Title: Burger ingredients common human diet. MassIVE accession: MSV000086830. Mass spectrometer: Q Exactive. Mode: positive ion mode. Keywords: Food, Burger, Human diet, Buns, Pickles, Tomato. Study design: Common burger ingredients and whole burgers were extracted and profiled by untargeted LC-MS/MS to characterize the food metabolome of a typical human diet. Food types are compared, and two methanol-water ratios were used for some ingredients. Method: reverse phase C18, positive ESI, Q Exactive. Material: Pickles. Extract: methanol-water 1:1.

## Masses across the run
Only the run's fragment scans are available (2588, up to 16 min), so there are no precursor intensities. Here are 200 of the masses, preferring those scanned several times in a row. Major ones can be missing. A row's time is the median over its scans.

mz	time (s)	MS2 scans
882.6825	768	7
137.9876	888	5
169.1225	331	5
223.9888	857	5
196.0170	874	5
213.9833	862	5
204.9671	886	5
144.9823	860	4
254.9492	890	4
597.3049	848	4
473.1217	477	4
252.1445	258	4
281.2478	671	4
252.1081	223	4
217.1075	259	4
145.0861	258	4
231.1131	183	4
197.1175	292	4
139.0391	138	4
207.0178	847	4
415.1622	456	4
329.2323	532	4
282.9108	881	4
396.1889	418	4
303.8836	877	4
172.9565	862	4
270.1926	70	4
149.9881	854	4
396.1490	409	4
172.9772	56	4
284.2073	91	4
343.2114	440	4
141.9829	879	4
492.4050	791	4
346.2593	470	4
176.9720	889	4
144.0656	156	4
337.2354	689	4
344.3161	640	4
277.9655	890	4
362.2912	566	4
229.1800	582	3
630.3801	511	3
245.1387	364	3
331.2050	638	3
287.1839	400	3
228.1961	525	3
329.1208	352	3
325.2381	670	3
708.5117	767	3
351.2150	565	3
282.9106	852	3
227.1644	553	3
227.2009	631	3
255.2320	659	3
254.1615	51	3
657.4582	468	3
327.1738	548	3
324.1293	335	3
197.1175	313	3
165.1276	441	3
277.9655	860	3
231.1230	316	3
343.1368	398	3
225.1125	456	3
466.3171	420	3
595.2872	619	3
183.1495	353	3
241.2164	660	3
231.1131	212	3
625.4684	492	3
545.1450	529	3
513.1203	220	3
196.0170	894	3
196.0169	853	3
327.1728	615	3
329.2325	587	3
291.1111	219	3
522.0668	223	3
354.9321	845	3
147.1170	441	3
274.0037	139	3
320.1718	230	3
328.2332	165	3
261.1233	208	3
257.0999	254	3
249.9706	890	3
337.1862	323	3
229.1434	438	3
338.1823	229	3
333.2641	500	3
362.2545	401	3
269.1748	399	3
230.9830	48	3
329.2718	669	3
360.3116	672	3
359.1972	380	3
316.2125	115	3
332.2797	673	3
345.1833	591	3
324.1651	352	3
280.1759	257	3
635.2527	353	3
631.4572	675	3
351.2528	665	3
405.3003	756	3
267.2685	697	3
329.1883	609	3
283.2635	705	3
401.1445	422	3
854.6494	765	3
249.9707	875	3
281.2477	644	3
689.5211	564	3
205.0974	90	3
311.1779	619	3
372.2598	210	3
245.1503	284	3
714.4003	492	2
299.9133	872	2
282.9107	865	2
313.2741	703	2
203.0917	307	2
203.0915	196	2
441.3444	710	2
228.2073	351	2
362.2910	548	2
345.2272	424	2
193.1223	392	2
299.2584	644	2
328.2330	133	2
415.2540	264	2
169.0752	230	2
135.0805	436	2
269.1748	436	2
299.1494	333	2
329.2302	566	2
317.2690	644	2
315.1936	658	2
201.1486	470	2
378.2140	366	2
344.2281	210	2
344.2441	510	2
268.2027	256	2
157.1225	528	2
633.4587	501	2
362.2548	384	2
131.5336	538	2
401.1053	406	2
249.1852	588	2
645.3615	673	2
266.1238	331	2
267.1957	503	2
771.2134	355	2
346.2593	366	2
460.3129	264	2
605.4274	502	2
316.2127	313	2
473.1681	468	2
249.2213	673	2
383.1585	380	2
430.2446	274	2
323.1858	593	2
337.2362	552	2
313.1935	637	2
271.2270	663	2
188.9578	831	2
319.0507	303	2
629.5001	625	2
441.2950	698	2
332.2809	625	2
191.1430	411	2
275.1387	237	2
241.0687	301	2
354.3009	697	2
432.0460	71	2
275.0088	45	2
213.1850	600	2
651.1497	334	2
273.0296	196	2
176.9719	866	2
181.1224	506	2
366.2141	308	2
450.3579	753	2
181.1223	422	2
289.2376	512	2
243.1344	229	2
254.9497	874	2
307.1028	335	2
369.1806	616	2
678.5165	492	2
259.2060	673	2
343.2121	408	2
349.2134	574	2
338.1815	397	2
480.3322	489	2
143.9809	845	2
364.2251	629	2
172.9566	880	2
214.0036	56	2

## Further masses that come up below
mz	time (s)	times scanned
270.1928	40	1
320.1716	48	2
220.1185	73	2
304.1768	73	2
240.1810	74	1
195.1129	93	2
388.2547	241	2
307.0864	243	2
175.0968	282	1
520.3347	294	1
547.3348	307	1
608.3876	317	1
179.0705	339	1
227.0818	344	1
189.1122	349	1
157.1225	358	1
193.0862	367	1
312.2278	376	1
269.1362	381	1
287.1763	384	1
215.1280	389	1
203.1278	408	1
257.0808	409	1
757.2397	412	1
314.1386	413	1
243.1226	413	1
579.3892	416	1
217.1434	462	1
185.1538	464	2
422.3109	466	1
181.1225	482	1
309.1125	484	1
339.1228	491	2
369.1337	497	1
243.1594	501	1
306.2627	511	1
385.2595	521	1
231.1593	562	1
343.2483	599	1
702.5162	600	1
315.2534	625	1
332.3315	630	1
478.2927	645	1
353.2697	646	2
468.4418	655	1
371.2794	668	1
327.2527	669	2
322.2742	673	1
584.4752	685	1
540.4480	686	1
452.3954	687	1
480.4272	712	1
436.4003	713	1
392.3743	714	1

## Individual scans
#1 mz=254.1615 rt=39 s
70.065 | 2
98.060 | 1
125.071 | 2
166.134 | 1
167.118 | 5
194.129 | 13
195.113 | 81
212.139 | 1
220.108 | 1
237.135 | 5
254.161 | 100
[M+H]+ of C11H19N5O2; a weak lead is Verpacamide A, NC(N)=NCCCC1NC(=O)C2CCCN2C1=O or something close to it. (p = 0.60). Class: Carboxylic acids and derivatives.
Fragment ions: 167.118: C9H15N2O+ loss of C2H5N3O; 194.129: C10H16N3O+ loss of CH4N2O; 195.113: C10H15N2O2+ loss of CH5N3; 237.135: C11H17N4O2+ loss of NH3; 254.161: C11H20N5O2+ (precursor)

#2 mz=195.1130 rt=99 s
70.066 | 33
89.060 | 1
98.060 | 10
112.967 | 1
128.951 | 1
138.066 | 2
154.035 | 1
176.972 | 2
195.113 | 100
[M+H]+ of C10H14N2O2; a weak lead is O=C1C2CCCN2C(=O)C2CCCN12 or something close to it. (p = 0.59). Class: Carboxylic acids and derivatives.
Fragment ions: 70.066: C4H8N+ loss of C6H7NO2; 98.060: C5H8NO+ loss of C5H7NO; 195.113: C10H15N2O2+ (precursor)

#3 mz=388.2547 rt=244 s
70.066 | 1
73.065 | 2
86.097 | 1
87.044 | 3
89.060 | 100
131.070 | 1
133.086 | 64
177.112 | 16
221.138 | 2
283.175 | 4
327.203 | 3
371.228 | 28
Best structure, with high confidence: Octaethylene glycol, OCCOCCOCCOCCOCCOCCOCCOCCO (C16H34O9, [M+NH4]+). (p = 0.91). Class: Organooxygen compounds.
Fragment ions: 89.060: C4H9O2+ (piece *CCOCCO); 177.112: C8H17O4+ (piece *CCOCCOCCOCCO); 371.228: C16H35O9+ loss of NH3
Chance of each structure for C16H34O9 [M+NH4]+: Octaethylene glycol, OCCOCCOCCOCCOCCOCCOCCOCCO 0.91; other 0.09

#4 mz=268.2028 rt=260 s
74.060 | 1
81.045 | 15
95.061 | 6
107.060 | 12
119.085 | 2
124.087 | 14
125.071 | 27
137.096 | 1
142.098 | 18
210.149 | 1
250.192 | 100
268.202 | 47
[M+H]+ of C14H25N3O2; best candidate, uncertain: CCCCCCCC(=O)NC(CO)Cc1cnc[nH]1. (p = 0.63). Class: Fatty Acyls.
Fragment ions: 81.045: C4H5N2+ loss of C10H21NO2; 95.061: C5H7N2+ loss of C9H19NO2; 107.060: C6H7N2+ loss of C8H19NO2; 124.087: C6H10N3+ loss of C8H16O2; 125.071: C6H9N2O+ loss of C8H17NO; 142.098: C6H12N3O+ loss of C8H14O; 250.192: C14H24N3O+ loss of H2O; 268.202: C14H26N3O2+ (precursor)
Chance of each structure for C14H25N3O2 [M+H]+: CCCCCCCC(=O)NC(CO)Cc1cnc[nH]1 0.63; other 0.37

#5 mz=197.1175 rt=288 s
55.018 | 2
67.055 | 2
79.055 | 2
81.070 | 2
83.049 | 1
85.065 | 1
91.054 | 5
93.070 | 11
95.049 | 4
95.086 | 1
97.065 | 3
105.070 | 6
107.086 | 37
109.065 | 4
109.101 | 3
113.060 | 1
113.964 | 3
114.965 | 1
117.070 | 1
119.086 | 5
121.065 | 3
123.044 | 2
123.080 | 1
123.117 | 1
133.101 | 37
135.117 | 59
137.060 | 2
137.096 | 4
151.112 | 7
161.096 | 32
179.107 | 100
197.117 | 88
Level 2: Loliolide | C11H16O3 | [M+H]+ | CC1(C)CC(O)CC2(C)OC(=O)C=C12. Compound class: Organoheterocyclic compounds / Benzofurans.
Fragment ions: 79.055: C6H7+ loss of C5H10O3; 81.070: C6H9+ loss of C5H8O3; 83.049: C5H7O+ loss of C6H10O2; 91.054: C7H7+ loss of C4H10O3; 93.070: C7H9+ loss of C4H8O3; 95.049: C6H7O+ loss of C5H10O2; 95.086: C7H11+ loss of C4H6O3; 105.070: C8H9+ loss of C3H8O3; 107.086: C8H11+ loss of C3H6O3; 109.065: C7H9O+ loss of C4H8O2; 109.101: C8H13+ loss of C3H4O3; 113.060: C6H9O2+ loss of C5H8O; 119.086: C9H11+ loss of C2H6O3; 121.065: C8H9O+ loss of C3H8O2; 123.044: C7H7O2+ loss of C4H10O; 123.080: C8H11O+ loss of C3H6O2; 123.117: C9H15+ loss of C2H2O3; 137.060: C8H9O2+ loss of C3H8O; 137.096: C9H13O+ loss of C2H4O2; 151.112: C10H15O+ loss of CH2O2; 161.096: C11H13O+ loss of 2 H2O; 179.107: C11H15O2+ loss of H2O; 197.117: C11H17O3+ (precursor)

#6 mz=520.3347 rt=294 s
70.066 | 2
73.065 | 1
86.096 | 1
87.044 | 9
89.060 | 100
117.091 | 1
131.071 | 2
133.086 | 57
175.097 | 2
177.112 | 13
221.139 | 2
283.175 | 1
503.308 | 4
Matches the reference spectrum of undecaethylene glycol. Formula C22H46O12, ion [M+NH4]+, structure OCCOCCOCCOCCOCCOCCOCCOCCOCCOCCOCCO. Class: Organic oxygen compounds > Organooxygen compounds.
Fragment ions: 73.065: C4H9O+; 87.044: C4H7O2+; 89.060: C4H9O2+ (piece *CCOCCO); 131.071: C6H11O3+; 175.097: C8H15O4+; 177.112: C8H17O4+ (piece *CCOCCOCCOCCO); 221.139: C10H21O5+ (piece *CCOCCOCCOCCOCCO); 503.308: C22H47O12+ loss of NH3

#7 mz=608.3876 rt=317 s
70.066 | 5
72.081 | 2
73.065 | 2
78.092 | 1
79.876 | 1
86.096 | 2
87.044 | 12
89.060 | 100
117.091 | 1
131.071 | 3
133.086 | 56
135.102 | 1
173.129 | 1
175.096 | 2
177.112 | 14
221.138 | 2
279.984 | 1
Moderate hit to HO-PEG13-OH, OCCOCCOCCOCCOCCOCCOCCOCCOCCOCCOCCOCCOCCO; C26H54O14 as [M+NH4]+. The formula is firmer than the structure.
Fragment ions: 73.065: C4H9O+; 87.044: C4H7O2+; 89.060: C4H9O2+; 117.091: C6H13O2+; 177.112: C8H17O4+; 221.138: C10H21O5+

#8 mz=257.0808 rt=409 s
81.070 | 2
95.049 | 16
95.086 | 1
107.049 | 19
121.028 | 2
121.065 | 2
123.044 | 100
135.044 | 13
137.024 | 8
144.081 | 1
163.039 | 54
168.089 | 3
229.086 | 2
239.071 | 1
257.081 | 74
[M+H]+, C15H12O4, O=C1c2ccc(O)cc2OCC1c1ccc(O)cc1, Dihydrodaidzein [level 2]. Compound class: Isoflavonoids.
Fragment ions: 95.049: C6H7O+ (piece *c1ccc(O)cc1); 107.049: C7H7O+ loss of C8H6O3; 121.028: C7H5O2+ loss of C8H8O2; 121.065: C8H9O+ loss of C7H4O3; 123.044: C7H7O2+ loss of C8H6O2; 135.044: C8H7O2+ loss of C7H6O2; 137.024: C7H5O3+ loss of C8H8O; 163.039: C9H7O3+ (piece *C1COc2cc(O)ccc2C1=O); 229.086: C14H13O3+ loss of CO; 239.071: C15H11O3+ loss of H2O; 257.081: C15H13O4+ (precursor)

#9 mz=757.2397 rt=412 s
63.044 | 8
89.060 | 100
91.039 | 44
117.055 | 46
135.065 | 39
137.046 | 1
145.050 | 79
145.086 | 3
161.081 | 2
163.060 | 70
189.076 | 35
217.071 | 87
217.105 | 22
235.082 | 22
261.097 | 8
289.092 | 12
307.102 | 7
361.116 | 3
[2M+H]+ of C15H22O11; best candidate, uncertain: CC(O)C(=O)OC(C)C(=O)OC(C)C(=O)OC(C)C(=O)OC(C)C(=O)O. Another ion of the same compound would help confirm this. (p = 0.52).
Fragment ions: 63.044: C2H7O2+; 89.060: C4H9O2+; 91.039: C3H7O3+; 117.055: C5H9O3+; 135.065: C5H11O4+; 145.050: C6H9O4+; 163.060: C6H11O5+; 189.076: C8H13O5+; 217.071: C9H13O6+; 235.082: C9H15O7+; 261.097: C11H17O7+; 289.092: C12H17O8+; 307.102: C12H19O9+

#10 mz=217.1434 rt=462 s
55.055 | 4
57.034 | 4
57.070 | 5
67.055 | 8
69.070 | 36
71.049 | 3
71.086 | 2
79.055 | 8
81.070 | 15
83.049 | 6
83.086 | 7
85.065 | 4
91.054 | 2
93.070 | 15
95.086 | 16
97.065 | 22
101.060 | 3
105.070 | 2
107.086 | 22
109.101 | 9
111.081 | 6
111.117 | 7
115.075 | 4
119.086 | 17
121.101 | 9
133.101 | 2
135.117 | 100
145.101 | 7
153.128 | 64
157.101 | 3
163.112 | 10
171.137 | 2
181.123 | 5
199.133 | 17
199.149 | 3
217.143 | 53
[M+H]+ of C11H20O4, probably Undecanedioic acid, O=C(O)CCCCCCCCCC(=O)O. (p = 0.86).
Fragment ions: 55.055: C4H7+ loss of C7H14O4; 57.034: C3H5O+ loss of C8H16O3; 57.070: C4H9+ loss of C7H12O4; 67.055: C5H7+ loss of C6H14O4; 69.070: C5H9+ loss of C6H12O4; 79.055: C6H7+; 81.070: C6H9+ loss of C5H12O4; 83.049: C5H7O+ loss of C6H14O3; 83.086: C6H11+ loss of C5H10O4; 85.065: C5H9O+ loss of C6H12O3; 93.070: C7H9+; 95.086: C7H11+ loss of C4H10O4; 97.065: C6H9O+ loss of C5H12O3; 107.086: C8H11+; 109.101: C8H13+ loss of C3H8O4; 111.081: C7H11O+ loss of C4H10O3; 111.117: C8H15+ loss of C3H6O4; 119.086: C9H11+; 145.101: C11H13+; 153.128: C10H17O+ loss of CH2O2 + H2O; 163.112: C11H15O+ loss of 3 H2O; 181.123: C11H17O2+ loss of 2 H2O; 199.133: C11H19O3+ loss of H2O; 217.143: C11H21O4+ (precursor)
Chance of each structure for C11H20O4 [M+H]+: Undecanedioic acid, O=C(O)CCCCCCCCCC(=O)O 0.86; other 0.14

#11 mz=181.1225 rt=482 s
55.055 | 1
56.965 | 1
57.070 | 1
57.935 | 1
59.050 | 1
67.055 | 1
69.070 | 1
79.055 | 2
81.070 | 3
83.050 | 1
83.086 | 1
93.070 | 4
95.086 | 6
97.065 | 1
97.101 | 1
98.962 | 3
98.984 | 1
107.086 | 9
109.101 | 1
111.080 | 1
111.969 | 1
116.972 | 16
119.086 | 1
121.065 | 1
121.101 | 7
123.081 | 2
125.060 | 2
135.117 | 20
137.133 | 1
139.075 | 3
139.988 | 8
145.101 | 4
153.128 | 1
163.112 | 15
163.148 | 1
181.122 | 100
[M+H]+ of C11H16O2, probably Dihydroactinidiolide, CC1(C)CCCC2(C)OC(=O)C=C12. (p = 0.83). Class: Benzofurans.
Fragment ions: 55.055: C4H7+ loss of C7H10O2; 57.070: C4H9+ loss of C7H8O2; 67.055: C5H7+ loss of C6H10O2; 69.070: C5H9+ loss of C6H8O2; 79.055: C6H7+ loss of C5H10O2; 81.070: C6H9+ loss of C5H8O2; 83.050: C5H7O+ loss of C6H10O; 83.086: C6H11+ loss of C5H6O2; 93.070: C7H9+ loss of C4H8O2; 95.086: C7H11+ loss of C4H6O2; 97.065: C6H9O+ loss of C5H8O; 107.086: C8H11+ loss of C3H6O2; 109.101: C8H13+ loss of C3H4O2; 119.086: C9H11+ loss of C2H6O2; 123.081: C8H11O+ loss of C3H6O; 125.060: C7H9O2+ loss of C4H8; 137.133: C10H17+ loss of CO2; 139.075: C8H11O2+ loss of C3H6; 145.101: C11H13+ loss of 2 H2O; 153.128: C10H17O+ loss of CO; 163.112: C11H15O+ loss of H2O; 181.122: C11H17O2+ (precursor)
Chance of each structure for C11H16O2 [M+H]+: Dihydroactinidiolide, CC1(C)CCCC2(C)OC(=O)C=C12 0.83; other 0.17

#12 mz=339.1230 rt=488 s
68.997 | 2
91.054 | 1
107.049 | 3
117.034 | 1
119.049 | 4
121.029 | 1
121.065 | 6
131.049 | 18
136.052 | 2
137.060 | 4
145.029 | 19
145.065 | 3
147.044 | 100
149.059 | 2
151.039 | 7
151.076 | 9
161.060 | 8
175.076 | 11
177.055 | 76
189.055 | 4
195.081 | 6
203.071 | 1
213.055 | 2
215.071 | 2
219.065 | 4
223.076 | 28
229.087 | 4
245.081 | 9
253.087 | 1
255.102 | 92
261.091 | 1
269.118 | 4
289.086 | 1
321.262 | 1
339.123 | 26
Putatively Demethoxycurcumin (C20H18O5, [M+H]+): COc1cc(C=CC(=O)CC(=O)C=Cc2ccc(O)cc2)ccc1O. (Phenylpropanoids and polyketides > Diarylheptanoids).
Fragment ions: 68.997: C3HO2+; 107.049: C7H7O+; 117.034: C8H5O+; 119.049: C8H7O+ (piece *C=Cc1ccc(O)cc1); 121.029: C7H5O2+; 121.065: C8H9O+ (piece *C=Cc1ccc(O)cc1); 131.049: C9H7O+; 137.060: C8H9O2+; 145.029: C9H5O2+ loss of C11H14O3; 145.065: C10H9O+ loss of C10H10O4; 147.044: C9H7O2+ coumaroyl acylium; 149.059: C9H9O2+ loss of C11H10O3; 151.039: C8H7O3+ loss of C12H12O2; 151.076: C9H11O2+ loss of C11H8O3; 161.060: C10H9O2+ (piece *CC(=O)C=Cc1ccc(O)cc1); 175.076: C11H11O2+ loss of C9H8O3; 177.055: C10H9O3+ feruloyl acylium; 189.055: C11H9O3+ loss of C9H10O2; 195.081: C14H11O+ loss of C6H8O4; 203.071: C12H11O3+ loss of C8H8O2; 213.055: C13H9O3+ loss of C7H10O2; 219.065: C12H11O4+ (piece *C(=O)CC(=O)C=Cc1ccc(O)c(OC)c1); 223.076: C15H11O2+ loss of C5H8O3; 229.087: C14H13O3+ loss of C6H6O2; 255.102: C16H15O3+ loss of C4H4O2; 269.118: C17H17O3+ loss of C3H2O2; 339.123: C20H19O5+ (precursor)

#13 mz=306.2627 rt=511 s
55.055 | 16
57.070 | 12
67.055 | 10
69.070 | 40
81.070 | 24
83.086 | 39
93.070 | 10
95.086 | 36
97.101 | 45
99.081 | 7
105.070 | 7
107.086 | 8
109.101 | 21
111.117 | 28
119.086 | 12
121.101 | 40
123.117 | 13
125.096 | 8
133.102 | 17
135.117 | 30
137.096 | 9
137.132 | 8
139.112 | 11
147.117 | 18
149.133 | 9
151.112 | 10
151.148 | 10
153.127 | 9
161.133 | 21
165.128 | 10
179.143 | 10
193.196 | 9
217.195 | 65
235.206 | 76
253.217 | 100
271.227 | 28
[M+NH4]+ of C16H32O4; a weak lead is 8,16-dihydroxyhexadecanoic acid, O=C(O)CCCCCCC(O)CCCCCCCCO or something close to it. (p = 0.51). Class: Fatty Acyls.
Fragment ions: 55.055: C4H7+; 57.070: C4H9+; 67.055: C5H7+; 69.070: C5H9+; 81.070: C6H9+; 83.086: C6H11+; 93.070: C7H9+; 95.086: C7H11+; 97.101: C7H13+; 99.081: C6H11O+; 105.070: C8H9+; 107.086: C8H11+; 109.101: C8H13+; 111.117: C8H15+; 119.086: C9H11+; 123.117: C9H15+; 125.096: C8H13O+; 137.096: C9H13O+; 137.132: C10H17+; 139.112: C9H15O+; 147.117: C11H15+; 149.133: C11H17+; 151.112: C10H15O+; 151.148: C11H19+; 153.127: C10H17O+; 161.133: C12H17+; 165.128: C11H17O+; 193.196: C14H25+; 217.195: C16H25+; 235.206: C16H27O+; 253.217: C16H29O2+ loss of 2 H2O + NH3; 271.227: C16H31O3+ loss of H2O + NH3

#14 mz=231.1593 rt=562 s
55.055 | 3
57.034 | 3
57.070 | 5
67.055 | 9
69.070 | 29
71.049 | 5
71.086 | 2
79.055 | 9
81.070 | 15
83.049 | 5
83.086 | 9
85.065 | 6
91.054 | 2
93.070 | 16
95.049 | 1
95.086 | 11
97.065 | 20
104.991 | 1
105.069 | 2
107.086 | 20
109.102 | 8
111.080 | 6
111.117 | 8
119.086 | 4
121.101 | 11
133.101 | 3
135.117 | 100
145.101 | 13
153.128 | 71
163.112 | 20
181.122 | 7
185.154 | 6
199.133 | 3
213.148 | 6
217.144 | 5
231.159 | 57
[M+H]+ of C12H22O4; a weak lead is 11-methoxy-11-oxoundecanoic acid, COC(=O)CCCCCCCCCC(=O)O or something close to it. (p = 0.51).
Fragment ions: 57.070: C4H9+ loss of C8H14O4; 67.055: C5H7+ loss of C7H16O4; 69.070: C5H9+ loss of C7H14O4; 71.049: C4H7O+ loss of C8H16O3; 79.055: C6H7+; 81.070: C6H9+ loss of C6H14O4; 83.049: C5H7O+ loss of C7H16O3; 83.086: C6H11+ loss of C6H12O4; 85.065: C5H9O+ loss of C7H14O3; 93.070: C7H9+; 95.086: C7H11+ loss of C5H12O4; 97.065: C6H9O+ loss of C6H14O3; 107.086: C8H11+; 109.102: C8H13+ loss of C4H10O4; 111.080: C7H11O+ loss of C5H12O3; 111.117: C8H15+ loss of C4H8O4; 145.101: C11H13+; 153.128: C10H17O+ loss of C2H6O3; 163.112: C11H15O+; 181.122: C11H17O2+; 185.154: C11H21O2+ loss of CH2O2; 213.148: C12H21O3+ loss of H2O; 217.144: C11H21O4+ loss of CH2; 231.159: C12H23O4+ (precursor)
Chance of each structure for C12H22O4 [M+H]+: 11-methoxy-11-oxoundecanoic acid, COC(=O)CCCCCCCCCC(=O)O 0.22; Dodecanedioic acid, O=C(O)CCCCCCCCCCC(=O)O 0.13; other 0.65

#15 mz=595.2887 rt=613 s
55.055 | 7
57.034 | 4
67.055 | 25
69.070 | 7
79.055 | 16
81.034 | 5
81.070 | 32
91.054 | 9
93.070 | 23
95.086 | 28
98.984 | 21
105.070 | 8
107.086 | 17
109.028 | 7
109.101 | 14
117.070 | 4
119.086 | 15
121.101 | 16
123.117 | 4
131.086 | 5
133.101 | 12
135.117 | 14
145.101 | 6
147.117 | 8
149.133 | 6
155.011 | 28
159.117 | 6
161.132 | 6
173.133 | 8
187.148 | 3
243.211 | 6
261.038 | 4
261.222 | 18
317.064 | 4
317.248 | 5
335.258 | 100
Likely the lipid LPI 18:3 (C27H47O12P, [M+H]+). (p = 0.70).
Fragment ions: 55.055: C4H7+; 67.055: C5H7+; 69.070: C5H9+; 79.055: C6H7+; 81.034: C5H5O+; 81.070: C6H9+; 91.054: C7H7+; 93.070: C7H9+; 95.086: C7H11+; 98.984: H4O4P+; 105.070: C8H9+; 107.086: C8H11+; 109.028: C6H5O2+; 109.101: C8H13+; 117.070: C9H9+; 119.086: C9H11+; 123.117: C9H15+; 131.086: C10H11+; 145.101: C11H13+; 147.117: C11H15+; 149.133: C11H17+; 155.011: C3H8O5P+; 159.117: C12H15+; 161.132: C12H17+; 173.133: C13H17+; 243.211: C18H27+; 261.222: C18H29O+; 317.064: C9H18O10P+; 317.248: C21H33O2+; 335.258: C21H35O3+

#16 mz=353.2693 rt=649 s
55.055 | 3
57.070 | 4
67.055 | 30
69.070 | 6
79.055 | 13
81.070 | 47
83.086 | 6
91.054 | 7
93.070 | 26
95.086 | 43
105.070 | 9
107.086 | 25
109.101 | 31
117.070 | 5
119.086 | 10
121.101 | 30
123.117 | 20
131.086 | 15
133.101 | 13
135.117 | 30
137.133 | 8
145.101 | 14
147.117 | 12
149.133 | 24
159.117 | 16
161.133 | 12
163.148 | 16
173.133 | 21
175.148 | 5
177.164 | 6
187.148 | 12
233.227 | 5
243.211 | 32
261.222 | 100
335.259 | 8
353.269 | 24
A weak lead: MG 18:3, C21H36O4, [M+H]+. (p = 0.57).
Fragment ions: 57.070: C4H9+; 67.055: C5H7+; 69.070: C5H9+; 79.055: C6H7+; 81.070: C6H9+; 83.086: C6H11+; 91.054: C7H7+; 93.070: C7H9+; 95.086: C7H11+; 105.070: C8H9+; 107.086: C8H11+; 109.101: C8H13+; 117.070: C9H9+; 119.086: C9H11+; 123.117: C9H15+; 131.086: C10H11+; 137.133: C10H17+; 145.101: C11H13+; 147.117: C11H15+; 149.133: C11H17+; 159.117: C12H15+; 161.133: C12H17+ loss of C9H20O4; 163.148: C12H19+ loss of C9H18O4; 173.133: C13H17+; 175.148: C13H19+ loss of C8H18O4; 177.164: C13H21+ loss of C8H16O4; 187.148: C14H19+; 233.227: C17H29+ loss of C4H8O4; 243.211: C18H27+; 261.222: C18H29O+ loss of C3H8O3; 335.259: C21H35O3+ loss of H2O; 353.269: C21H37O4+ (precursor)

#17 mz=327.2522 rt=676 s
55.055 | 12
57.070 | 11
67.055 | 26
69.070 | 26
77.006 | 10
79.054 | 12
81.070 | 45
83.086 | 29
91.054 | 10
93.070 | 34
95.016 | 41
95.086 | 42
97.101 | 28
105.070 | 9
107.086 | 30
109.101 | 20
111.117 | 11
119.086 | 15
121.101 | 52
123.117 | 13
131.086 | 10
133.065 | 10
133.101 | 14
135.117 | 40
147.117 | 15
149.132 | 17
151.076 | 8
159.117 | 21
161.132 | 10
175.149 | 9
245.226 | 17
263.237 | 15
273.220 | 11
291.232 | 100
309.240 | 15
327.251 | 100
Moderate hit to Neodihydroprotolichesterinic acid, CC1C(=O)OC(CCCCCCCCCC(C)(C)C)C1C(=O)O; C19H34O4 as [M+H]+. The formula is firmer than the structure. The isomer Nephromopsic acid (CCCCCCCCCCCCCC1OC(=O)C(C)C1C(=O)O) fits about as well.
Fragment ions: 55.055: C4H7+; 57.070: C4H9+; 67.055: C5H7+; 69.070: C5H9+; 79.054: C6H7+; 81.070: C6H9+; 83.086: C6H11+; 91.054: C7H7+; 93.070: C7H9+; 95.086: C7H11+; 97.101: C7H13+; 105.070: C8H9+; 107.086: C8H11+; 109.101: C8H13+; 111.117: C8H15+; 119.086: C9H11+; 123.117: C9H15+; 147.117: C11H15+; 151.076: C9H11O2+; 161.132: C12H17+; 175.149: C13H19+; 245.226: C18H29+; 263.237: C18H31O+ loss of CH2O2 + H2O; 291.232: C19H31O2+ loss of 2 H2O; 327.251: C19H35O4+ (precursor)

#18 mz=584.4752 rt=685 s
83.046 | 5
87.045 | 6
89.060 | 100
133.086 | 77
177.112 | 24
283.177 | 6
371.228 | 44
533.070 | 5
[M+NH4]+ of C30H62O9; a weak lead is CCCCCCCCCCCCCCOCCOCCOCCOCCOCCOCCOCCOCCO or something close to it. (p = 0.62). Class: Organooxygen compounds.
Fragment ions: 87.045: C4H7O2+; 89.060: C4H9O2+; 177.112: C8H17O4+; 371.228: C16H35O9+

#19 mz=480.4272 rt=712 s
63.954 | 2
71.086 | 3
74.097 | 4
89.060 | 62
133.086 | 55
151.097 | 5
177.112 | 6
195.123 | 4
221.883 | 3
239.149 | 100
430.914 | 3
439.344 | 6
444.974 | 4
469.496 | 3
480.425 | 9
[M+NH4]+ of C26H54O6; a weak lead is 2-[2-[2-[2-(2-hexadecoxyethoxy)ethoxy]ethoxy]ethoxy]ethanol, CCCCCCCCCCCCCCCCOCCOCCOCCOCCOCCO or something close to it. (p = 0.55). Class: Organooxygen compounds.
Fragment ions: 151.097: C6H15O4+; 239.149: C10H23O6+; 480.425: C26H58NO6+ (precursor)

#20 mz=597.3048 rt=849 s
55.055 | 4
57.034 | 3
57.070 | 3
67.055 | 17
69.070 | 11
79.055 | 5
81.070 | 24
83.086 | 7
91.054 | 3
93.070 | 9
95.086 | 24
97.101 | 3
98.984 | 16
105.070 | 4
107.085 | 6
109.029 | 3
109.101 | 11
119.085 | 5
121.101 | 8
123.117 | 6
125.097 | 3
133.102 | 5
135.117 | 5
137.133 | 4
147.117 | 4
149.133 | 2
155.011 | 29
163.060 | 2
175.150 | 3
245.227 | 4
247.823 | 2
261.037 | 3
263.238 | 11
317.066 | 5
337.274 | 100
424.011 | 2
Likely the lipid LPI 18:2 (C27H49O12P, [M+H]+). (p = 0.84).
Fragment ions: 55.055: C4H7+; 67.055: C5H7+; 69.070: C5H9+; 79.055: C6H7+; 81.070: C6H9+; 83.086: C6H11+; 93.070: C7H9+; 95.086: C7H11+; 98.984: H4O4P+; 107.085: C8H11+; 109.101: C8H13+; 119.085: C9H11+; 123.117: C9H15+; 137.133: C10H17+; 155.011: C3H8O5P+; 263.238: C18H31O+; 317.066: C16H13O7+; 337.274: C21H37O3+

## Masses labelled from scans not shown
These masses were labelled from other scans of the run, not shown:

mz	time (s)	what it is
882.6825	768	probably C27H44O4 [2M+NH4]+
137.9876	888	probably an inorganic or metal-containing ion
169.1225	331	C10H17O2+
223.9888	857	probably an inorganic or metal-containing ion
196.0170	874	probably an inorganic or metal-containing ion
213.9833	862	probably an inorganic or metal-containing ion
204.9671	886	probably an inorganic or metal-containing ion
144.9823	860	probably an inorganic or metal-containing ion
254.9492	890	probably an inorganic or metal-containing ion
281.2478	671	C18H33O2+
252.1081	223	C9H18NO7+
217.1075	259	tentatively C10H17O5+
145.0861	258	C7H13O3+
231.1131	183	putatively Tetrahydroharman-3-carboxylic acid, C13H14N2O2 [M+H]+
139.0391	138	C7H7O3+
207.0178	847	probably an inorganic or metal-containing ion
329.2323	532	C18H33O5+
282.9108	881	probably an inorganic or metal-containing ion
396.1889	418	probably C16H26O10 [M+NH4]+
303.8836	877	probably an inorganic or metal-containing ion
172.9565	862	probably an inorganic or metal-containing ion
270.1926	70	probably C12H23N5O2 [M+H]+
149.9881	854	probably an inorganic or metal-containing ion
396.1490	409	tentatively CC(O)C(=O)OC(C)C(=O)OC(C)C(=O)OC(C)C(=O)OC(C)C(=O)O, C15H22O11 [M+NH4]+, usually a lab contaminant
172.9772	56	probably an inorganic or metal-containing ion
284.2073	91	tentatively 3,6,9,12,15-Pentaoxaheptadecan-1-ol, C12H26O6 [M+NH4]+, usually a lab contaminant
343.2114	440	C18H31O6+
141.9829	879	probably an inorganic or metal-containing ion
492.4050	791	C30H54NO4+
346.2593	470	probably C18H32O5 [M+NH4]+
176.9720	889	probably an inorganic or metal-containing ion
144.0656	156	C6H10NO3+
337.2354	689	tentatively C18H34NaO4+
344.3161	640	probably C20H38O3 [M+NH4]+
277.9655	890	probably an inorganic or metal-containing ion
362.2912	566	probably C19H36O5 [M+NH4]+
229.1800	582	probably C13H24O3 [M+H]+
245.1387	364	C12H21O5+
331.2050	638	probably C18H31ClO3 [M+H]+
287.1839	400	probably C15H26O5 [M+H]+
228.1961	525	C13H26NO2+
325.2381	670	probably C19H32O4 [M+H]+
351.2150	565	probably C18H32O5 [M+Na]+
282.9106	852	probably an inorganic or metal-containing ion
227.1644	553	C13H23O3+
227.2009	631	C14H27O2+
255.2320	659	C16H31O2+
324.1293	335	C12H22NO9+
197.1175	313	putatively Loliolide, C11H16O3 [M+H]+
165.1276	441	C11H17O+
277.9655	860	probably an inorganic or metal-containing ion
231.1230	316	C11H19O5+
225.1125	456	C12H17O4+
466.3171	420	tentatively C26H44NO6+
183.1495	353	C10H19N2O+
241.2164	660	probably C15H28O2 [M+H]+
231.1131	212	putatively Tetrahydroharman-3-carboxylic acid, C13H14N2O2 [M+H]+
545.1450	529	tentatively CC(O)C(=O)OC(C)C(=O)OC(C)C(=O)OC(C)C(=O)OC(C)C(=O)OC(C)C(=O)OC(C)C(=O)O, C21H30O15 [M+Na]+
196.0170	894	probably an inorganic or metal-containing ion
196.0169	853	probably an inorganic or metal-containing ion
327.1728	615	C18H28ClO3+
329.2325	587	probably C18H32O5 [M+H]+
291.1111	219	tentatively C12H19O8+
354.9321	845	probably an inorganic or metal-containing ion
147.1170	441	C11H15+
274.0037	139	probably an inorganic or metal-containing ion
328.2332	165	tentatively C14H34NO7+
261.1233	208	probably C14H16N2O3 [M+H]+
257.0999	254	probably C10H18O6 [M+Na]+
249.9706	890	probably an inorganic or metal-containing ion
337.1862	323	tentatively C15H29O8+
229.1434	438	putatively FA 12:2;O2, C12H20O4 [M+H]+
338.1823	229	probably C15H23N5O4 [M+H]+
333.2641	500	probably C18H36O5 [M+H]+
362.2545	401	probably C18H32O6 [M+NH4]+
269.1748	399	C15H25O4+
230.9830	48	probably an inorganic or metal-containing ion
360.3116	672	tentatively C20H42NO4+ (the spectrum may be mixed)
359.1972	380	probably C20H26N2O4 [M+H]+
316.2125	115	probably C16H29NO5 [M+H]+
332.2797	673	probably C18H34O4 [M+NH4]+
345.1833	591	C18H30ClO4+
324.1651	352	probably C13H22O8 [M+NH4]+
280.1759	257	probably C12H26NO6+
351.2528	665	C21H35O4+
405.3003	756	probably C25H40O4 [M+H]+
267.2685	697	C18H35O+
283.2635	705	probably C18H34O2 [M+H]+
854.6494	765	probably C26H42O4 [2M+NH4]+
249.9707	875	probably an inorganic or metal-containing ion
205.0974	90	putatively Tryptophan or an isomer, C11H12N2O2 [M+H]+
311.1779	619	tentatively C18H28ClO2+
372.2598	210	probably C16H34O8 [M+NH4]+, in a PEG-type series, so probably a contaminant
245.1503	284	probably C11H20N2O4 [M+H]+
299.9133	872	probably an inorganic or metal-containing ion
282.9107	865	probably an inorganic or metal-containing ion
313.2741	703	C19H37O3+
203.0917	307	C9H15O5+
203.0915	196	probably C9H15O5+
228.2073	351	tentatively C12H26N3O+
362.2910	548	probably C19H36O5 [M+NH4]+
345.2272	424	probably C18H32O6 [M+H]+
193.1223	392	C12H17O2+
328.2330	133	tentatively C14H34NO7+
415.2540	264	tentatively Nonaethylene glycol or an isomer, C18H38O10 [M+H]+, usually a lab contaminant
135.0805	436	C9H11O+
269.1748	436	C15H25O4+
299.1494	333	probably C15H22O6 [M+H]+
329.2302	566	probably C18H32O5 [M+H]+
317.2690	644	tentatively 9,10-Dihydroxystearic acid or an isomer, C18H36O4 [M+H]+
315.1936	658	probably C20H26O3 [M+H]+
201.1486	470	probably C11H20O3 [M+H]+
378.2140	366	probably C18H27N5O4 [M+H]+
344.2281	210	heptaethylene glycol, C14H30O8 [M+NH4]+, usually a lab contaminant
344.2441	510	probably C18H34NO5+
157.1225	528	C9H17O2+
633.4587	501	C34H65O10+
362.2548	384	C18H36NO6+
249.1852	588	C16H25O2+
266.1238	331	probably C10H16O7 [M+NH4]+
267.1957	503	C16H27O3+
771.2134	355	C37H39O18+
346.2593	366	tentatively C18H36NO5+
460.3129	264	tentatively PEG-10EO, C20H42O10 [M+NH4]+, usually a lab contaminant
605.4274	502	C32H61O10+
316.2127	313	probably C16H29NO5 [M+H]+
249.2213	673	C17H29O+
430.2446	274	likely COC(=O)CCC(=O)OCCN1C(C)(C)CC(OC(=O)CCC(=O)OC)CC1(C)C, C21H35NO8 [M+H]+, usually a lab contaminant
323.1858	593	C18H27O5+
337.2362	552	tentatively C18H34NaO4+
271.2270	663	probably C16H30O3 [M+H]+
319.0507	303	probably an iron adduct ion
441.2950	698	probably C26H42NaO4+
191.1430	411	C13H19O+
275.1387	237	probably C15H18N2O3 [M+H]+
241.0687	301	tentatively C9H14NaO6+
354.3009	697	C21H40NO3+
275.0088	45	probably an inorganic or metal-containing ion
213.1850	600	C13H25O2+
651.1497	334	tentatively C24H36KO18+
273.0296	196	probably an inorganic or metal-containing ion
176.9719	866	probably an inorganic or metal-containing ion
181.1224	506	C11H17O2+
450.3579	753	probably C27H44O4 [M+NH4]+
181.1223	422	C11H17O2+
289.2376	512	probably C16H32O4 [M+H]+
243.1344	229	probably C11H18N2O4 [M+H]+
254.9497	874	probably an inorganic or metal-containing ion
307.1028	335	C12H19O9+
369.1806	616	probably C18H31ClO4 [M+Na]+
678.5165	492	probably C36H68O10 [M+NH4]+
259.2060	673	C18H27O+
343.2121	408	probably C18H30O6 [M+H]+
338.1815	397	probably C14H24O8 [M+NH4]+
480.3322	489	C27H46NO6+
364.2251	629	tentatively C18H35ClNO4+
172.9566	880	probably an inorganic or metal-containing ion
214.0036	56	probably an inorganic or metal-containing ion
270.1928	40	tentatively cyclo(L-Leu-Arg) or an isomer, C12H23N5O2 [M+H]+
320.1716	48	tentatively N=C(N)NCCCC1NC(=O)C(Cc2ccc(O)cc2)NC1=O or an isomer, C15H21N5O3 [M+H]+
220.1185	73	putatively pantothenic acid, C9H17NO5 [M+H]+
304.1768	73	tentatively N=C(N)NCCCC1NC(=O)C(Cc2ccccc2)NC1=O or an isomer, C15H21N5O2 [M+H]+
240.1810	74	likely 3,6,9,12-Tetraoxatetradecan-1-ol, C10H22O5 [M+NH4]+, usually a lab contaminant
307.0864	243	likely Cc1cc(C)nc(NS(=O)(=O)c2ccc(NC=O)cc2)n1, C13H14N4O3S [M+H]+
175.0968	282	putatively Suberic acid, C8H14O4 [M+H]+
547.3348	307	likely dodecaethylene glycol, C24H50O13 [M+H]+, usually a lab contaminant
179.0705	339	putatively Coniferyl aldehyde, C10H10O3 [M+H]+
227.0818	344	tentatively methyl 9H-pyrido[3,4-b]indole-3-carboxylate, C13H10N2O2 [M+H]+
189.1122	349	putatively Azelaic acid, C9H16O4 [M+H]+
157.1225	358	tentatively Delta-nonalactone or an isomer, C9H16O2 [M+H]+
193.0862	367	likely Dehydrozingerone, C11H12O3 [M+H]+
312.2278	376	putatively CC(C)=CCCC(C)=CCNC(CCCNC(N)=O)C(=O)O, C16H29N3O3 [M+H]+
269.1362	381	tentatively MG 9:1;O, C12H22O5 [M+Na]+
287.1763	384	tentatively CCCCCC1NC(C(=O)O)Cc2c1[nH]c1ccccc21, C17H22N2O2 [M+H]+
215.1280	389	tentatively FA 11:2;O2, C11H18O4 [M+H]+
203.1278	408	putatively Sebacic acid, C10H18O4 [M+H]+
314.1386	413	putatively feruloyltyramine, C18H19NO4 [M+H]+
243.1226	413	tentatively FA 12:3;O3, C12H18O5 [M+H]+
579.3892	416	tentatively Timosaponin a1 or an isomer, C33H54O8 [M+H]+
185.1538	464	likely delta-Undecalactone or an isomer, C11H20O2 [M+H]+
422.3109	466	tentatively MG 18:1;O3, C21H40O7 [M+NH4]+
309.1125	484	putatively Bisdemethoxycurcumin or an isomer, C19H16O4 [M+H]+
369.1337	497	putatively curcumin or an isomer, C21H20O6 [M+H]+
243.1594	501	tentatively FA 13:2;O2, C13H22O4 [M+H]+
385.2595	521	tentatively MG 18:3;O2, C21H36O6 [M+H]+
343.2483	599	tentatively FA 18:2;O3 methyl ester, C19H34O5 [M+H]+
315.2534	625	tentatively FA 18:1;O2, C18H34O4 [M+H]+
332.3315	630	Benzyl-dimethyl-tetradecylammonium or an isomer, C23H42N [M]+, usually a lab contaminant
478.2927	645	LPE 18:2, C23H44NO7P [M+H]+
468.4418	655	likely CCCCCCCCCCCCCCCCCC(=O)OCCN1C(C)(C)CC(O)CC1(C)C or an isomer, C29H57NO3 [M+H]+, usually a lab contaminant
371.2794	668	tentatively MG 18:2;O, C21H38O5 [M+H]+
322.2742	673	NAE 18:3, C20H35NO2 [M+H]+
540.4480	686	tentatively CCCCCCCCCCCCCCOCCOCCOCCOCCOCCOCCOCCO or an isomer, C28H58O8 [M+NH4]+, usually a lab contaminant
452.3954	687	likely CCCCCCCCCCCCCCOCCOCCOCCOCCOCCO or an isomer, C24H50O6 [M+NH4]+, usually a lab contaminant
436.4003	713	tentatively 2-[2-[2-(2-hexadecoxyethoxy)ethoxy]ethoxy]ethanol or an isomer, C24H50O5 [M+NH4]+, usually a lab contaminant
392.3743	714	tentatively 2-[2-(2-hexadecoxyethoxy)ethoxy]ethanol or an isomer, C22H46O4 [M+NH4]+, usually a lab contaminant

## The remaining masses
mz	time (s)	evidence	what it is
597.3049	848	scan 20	likely LPI 18:2, C27H49O12P [M+H]+
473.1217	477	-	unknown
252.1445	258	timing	probably [M+NH4]+ of the molecule that gives 257.0999 (C10H18O6)
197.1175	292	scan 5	putatively Loliolide, C11H16O3 [M+H]+
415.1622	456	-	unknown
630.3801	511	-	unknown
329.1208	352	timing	probably [M+Na]+ of the molecule that gives 324.1651 (C13H22O8)
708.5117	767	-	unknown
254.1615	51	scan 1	tentatively Verpacamide A or an isomer, C11H19N5O2 [M+H]+
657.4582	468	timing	probably [2M+H]+ of the molecule that gives 346.2593 (C18H32O5)
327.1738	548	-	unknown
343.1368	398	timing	probably [M+Na]+ of the molecule that gives 338.1815 (C14H24O8)
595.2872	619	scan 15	likely LPI 18:3, C27H47O12P [M+H]+
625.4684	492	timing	probably [M+H-2H2O]+ of the molecule that gives 678.5165 (C36H68O10)
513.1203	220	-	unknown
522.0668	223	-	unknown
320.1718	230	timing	probably [M+H-H2O]+ of the molecule that gives 338.1823 (C15H23N5O4)
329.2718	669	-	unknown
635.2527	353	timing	probably [2M+Na]+ of the molecule that gives 324.1651 (C13H22O8)
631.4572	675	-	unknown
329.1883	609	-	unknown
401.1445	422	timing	probably [M+Na]+ of the molecule that gives 396.1889 (C16H26O10)
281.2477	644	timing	probably [M+H-2H2O]+ of the molecule that gives 317.2690 (tentatively 9,10-Dihydroxystearic acid or an isomer)
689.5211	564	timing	probably [2M+H]+ of the molecule that gives 362.2912 (C19H36O5)
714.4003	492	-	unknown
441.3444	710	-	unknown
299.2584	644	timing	probably [M+H-H2O]+ of the molecule that gives 317.2690 (tentatively 9,10-Dihydroxystearic acid or an isomer)
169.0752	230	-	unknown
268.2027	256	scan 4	tentatively CCCCCCCC(=O)NC(CO)Cc1cnc[nH]1, C14H25N3O2 [M+H]+
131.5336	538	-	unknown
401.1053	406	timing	probably [M+Na]+ of the molecule that gives 396.1490 (C15H22O11), usually a lab contaminant
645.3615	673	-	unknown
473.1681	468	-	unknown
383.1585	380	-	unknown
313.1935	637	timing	probably [M+H-H2O]+ of the molecule that gives 331.2050 (C18H31ClO3)
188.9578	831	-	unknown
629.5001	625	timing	probably [2M+H]+ of the molecule that gives 315.2534 (tentatively FA 18:1;O2)
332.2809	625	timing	probably [M+NH4]+ of the molecule that gives 315.2534 (tentatively FA 18:1;O2)
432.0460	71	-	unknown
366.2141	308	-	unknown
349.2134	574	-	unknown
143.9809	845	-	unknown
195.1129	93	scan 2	tentatively O=C1C2CCCN2C(=O)C2CCCN12 or an isomer, C10H14N2O2 [M+H]+
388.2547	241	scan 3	Octaethylene glycol, C16H34O9 [M+NH4]+, usually a lab contaminant
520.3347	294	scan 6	putatively undecaethylene glycol, C22H46O12 [M+NH4]+, usually a lab contaminant
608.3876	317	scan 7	tentatively HO-PEG13-OH or an isomer, C26H54O14 [M+NH4]+, usually a lab contaminant
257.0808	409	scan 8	putatively Dihydrodaidzein, C15H12O4 [M+H]+
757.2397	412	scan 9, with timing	probably [2M+H]+ of the molecule that gives 396.1490 (C15H22O11), usually a lab contaminant
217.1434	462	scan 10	likely Undecanedioic acid, C11H20O4 [M+H]+
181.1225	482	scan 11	likely Dihydroactinidiolide, C11H16O2 [M+H]+
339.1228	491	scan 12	putatively Demethoxycurcumin, C20H18O5 [M+H]+
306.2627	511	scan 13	tentatively 8,16-dihydroxyhexadecanoic acid or an isomer, C16H32O4 [M+NH4]+
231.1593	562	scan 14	tentatively 11-methoxy-11-oxoundecanoic acid or an isomer, C12H22O4 [M+H]+
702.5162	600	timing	probably [2M+NH4]+ of the molecule that gives 343.2483 (tentatively FA 18:2;O3 methyl ester)
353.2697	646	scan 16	tentatively MG 18:3, C21H36O4 [M+H]+
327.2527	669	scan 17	tentatively Neodihydroprotolichesterinic acid or an isomer, C19H34O4 [M+H]+
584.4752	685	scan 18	tentatively CCCCCCCCCCCCCCOCCOCCOCCOCCOCCOCCOCCOCCO or an isomer, C30H62O9 [M+NH4]+, usually a lab contaminant
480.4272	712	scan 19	tentatively 2-[2-[2-[2-(2-hexadecoxyethoxy)ethoxy]ethoxy]ethoxy]ethanol or an isomer, C26H54O6 [M+NH4]+, usually a lab contaminant

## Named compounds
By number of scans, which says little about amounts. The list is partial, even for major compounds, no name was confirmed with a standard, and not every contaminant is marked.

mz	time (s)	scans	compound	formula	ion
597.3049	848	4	likely LPI 18:2	C27H49O12P	[M+H]+
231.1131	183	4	putatively Tetrahydroharman-3-carboxylic acid	C13H14N2O2	[M+H]+
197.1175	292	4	putatively Loliolide	C11H16O3	[M+H]+
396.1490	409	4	tentatively CC(O)C(=O)OC(C)C(=O)OC(C)C(=O)OC(C)C(=O)OC(C)C(=O)O, usually a lab contaminant	C15H22O11	[M+NH4]+
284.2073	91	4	tentatively 3,6,9,12,15-Pentaoxaheptadecan-1-ol, usually a lab contaminant	C12H26O6	[M+NH4]+
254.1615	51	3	tentatively Verpacamide A or an isomer	C11H19N5O2	[M+H]+
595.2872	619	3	likely LPI 18:3	C27H47O12P	[M+H]+
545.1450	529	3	tentatively CC(O)C(=O)OC(C)C(=O)OC(C)C(=O)OC(C)C(=O)OC(C)C(=O)OC(C)C(=O)OC(C)C(=O)O	C21H30O15	[M+Na]+
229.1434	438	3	putatively FA 12:2;O2	C12H20O4	[M+H]+
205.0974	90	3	putatively Tryptophan or an isomer	C11H12N2O2	[M+H]+
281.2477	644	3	tentatively 9,10-Dihydroxystearic acid or an isomer	C18H36O4	probably [M+H-2H2O]+
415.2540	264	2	tentatively Nonaethylene glycol or an isomer, usually a lab contaminant	C18H38O10	[M+H]+
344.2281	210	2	heptaethylene glycol, usually a lab contaminant	C14H30O8	[M+NH4]+
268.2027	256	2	tentatively CCCCCCCC(=O)NC(CO)Cc1cnc[nH]1	C14H25N3O2	[M+H]+
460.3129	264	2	tentatively PEG-10EO, usually a lab contaminant	C20H42O10	[M+NH4]+
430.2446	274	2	likely COC(=O)CCC(=O)OCCN1C(C)(C)CC(OC(=O)CCC(=O)OC)CC1(C)C, usually a lab contaminant	C21H35NO8	[M+H]+
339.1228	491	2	putatively Demethoxycurcumin	C20H18O5	[M+H]+
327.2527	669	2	tentatively Neodihydroprotolichesterinic acid or an isomer	C19H34O4	[M+H]+
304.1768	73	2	tentatively N=C(N)NCCCC1NC(=O)C(Cc2ccccc2)NC1=O or an isomer	C15H21N5O2	[M+H]+
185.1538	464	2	likely delta-Undecalactone or an isomer	C11H20O2	[M+H]+
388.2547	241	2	Octaethylene glycol, usually a lab contaminant	C16H34O9	[M+NH4]+
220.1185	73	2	putatively pantothenic acid	C9H17NO5	[M+H]+
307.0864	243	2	likely Cc1cc(C)nc(NS(=O)(=O)c2ccc(NC=O)cc2)n1	C13H14N4O3S	[M+H]+
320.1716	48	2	tentatively N=C(N)NCCCC1NC(=O)C(Cc2ccc(O)cc2)NC1=O or an isomer	C15H21N5O3	[M+H]+
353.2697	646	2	tentatively MG 18:3	C21H36O4	[M+H]+
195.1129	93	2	tentatively O=C1C2CCCN2C(=O)C2CCCN12 or an isomer	C10H14N2O2	[M+H]+
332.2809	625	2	tentatively FA 18:1;O2	C18H34O4	probably [M+NH4]+
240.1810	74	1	likely 3,6,9,12-Tetraoxatetradecan-1-ol, usually a lab contaminant	C10H22O5	[M+NH4]+
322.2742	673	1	NAE 18:3	C20H35NO2	[M+H]+
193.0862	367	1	likely Dehydrozingerone	C11H12O3	[M+H]+
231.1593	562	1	tentatively 11-methoxy-11-oxoundecanoic acid or an isomer	C12H22O4	[M+H]+
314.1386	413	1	putatively feruloyltyramine	C18H19NO4	[M+H]+
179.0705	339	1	putatively Coniferyl aldehyde	C10H10O3	[M+H]+
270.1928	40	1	tentatively cyclo(L-Leu-Arg) or an isomer	C12H23N5O2	[M+H]+
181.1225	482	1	likely Dihydroactinidiolide	C11H16O2	[M+H]+
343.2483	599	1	tentatively FA 18:2;O3 methyl ester	C19H34O5	[M+H]+
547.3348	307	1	likely dodecaethylene glycol, usually a lab contaminant	C24H50O13	[M+H]+
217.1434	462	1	likely Undecanedioic acid	C11H20O4	[M+H]+
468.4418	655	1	likely CCCCCCCCCCCCCCCCCC(=O)OCCN1C(C)(C)CC(O)CC1(C)C or an isomer, usually a lab contaminant	C29H57NO3	[M+H]+
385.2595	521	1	tentatively MG 18:3;O2	C21H36O6	[M+H]+
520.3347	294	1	putatively undecaethylene glycol, usually a lab contaminant	C22H46O12	[M+NH4]+
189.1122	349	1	putatively Azelaic acid	C9H16O4	[M+H]+
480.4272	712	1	tentatively 2-[2-[2-[2-(2-hexadecoxyethoxy)ethoxy]ethoxy]ethoxy]ethanol or an isomer, usually a lab contaminant	C26H54O6	[M+NH4]+
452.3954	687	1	likely CCCCCCCCCCCCCCOCCOCCOCCOCCOCCO or an isomer, usually a lab contaminant	C24H50O6	[M+NH4]+
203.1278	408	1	putatively Sebacic acid	C10H18O4	[M+H]+
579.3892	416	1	tentatively Timosaponin a1 or an isomer	C33H54O8	[M+H]+
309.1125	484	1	putatively Bisdemethoxycurcumin or an isomer	C19H16O4	[M+H]+
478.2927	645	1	LPE 18:2	C23H44NO7P	[M+H]+
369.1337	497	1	putatively curcumin or an isomer	C21H20O6	[M+H]+
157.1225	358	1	tentatively Delta-nonalactone or an isomer	C9H16O2	[M+H]+
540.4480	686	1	tentatively CCCCCCCCCCCCCCOCCOCCOCCOCCOCCOCCOCCO or an isomer, usually a lab contaminant	C28H58O8	[M+NH4]+
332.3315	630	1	Benzyl-dimethyl-tetradecylammonium or an isomer, usually a lab contaminant	C23H42N	[M]+
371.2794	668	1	tentatively MG 18:2;O	C21H38O5	[M+H]+
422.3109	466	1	tentatively MG 18:1;O3	C21H40O7	[M+NH4]+
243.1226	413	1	tentatively FA 12:3;O3	C12H18O5	[M+H]+
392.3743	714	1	tentatively 2-[2-(2-hexadecoxyethoxy)ethoxy]ethanol or an isomer, usually a lab contaminant	C22H46O4	[M+NH4]+
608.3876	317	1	tentatively HO-PEG13-OH or an isomer, usually a lab contaminant	C26H54O14	[M+NH4]+
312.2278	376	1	putatively CC(C)=CCCC(C)=CCNC(CCCNC(N)=O)C(=O)O	C16H29N3O3	[M+H]+
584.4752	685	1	tentatively CCCCCCCCCCCCCCOCCOCCOCCOCCOCCOCCOCCOCCO or an isomer, usually a lab contaminant	C30H62O9	[M+NH4]+
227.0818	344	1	tentatively methyl 9H-pyrido[3,4-b]indole-3-carboxylate	C13H10N2O2	[M+H]+
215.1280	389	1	tentatively FA 11:2;O2	C11H18O4	[M+H]+
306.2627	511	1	tentatively 8,16-dihydroxyhexadecanoic acid or an isomer	C16H32O4	[M+NH4]+
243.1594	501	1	tentatively FA 13:2;O2	C13H22O4	[M+H]+
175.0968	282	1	putatively Suberic acid	C8H14O4	[M+H]+
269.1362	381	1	tentatively MG 9:1;O	C12H22O5	[M+Na]+
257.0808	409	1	putatively Dihydrodaidzein	C15H12O4	[M+H]+
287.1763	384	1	tentatively CCCCCC1NC(C(=O)O)Cc2c1[nH]c1ccccc21	C17H22N2O2	[M+H]+
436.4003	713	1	tentatively 2-[2-[2-(2-hexadecoxyethoxy)ethoxy]ethoxy]ethanol or an isomer, usually a lab contaminant	C24H50O5	[M+NH4]+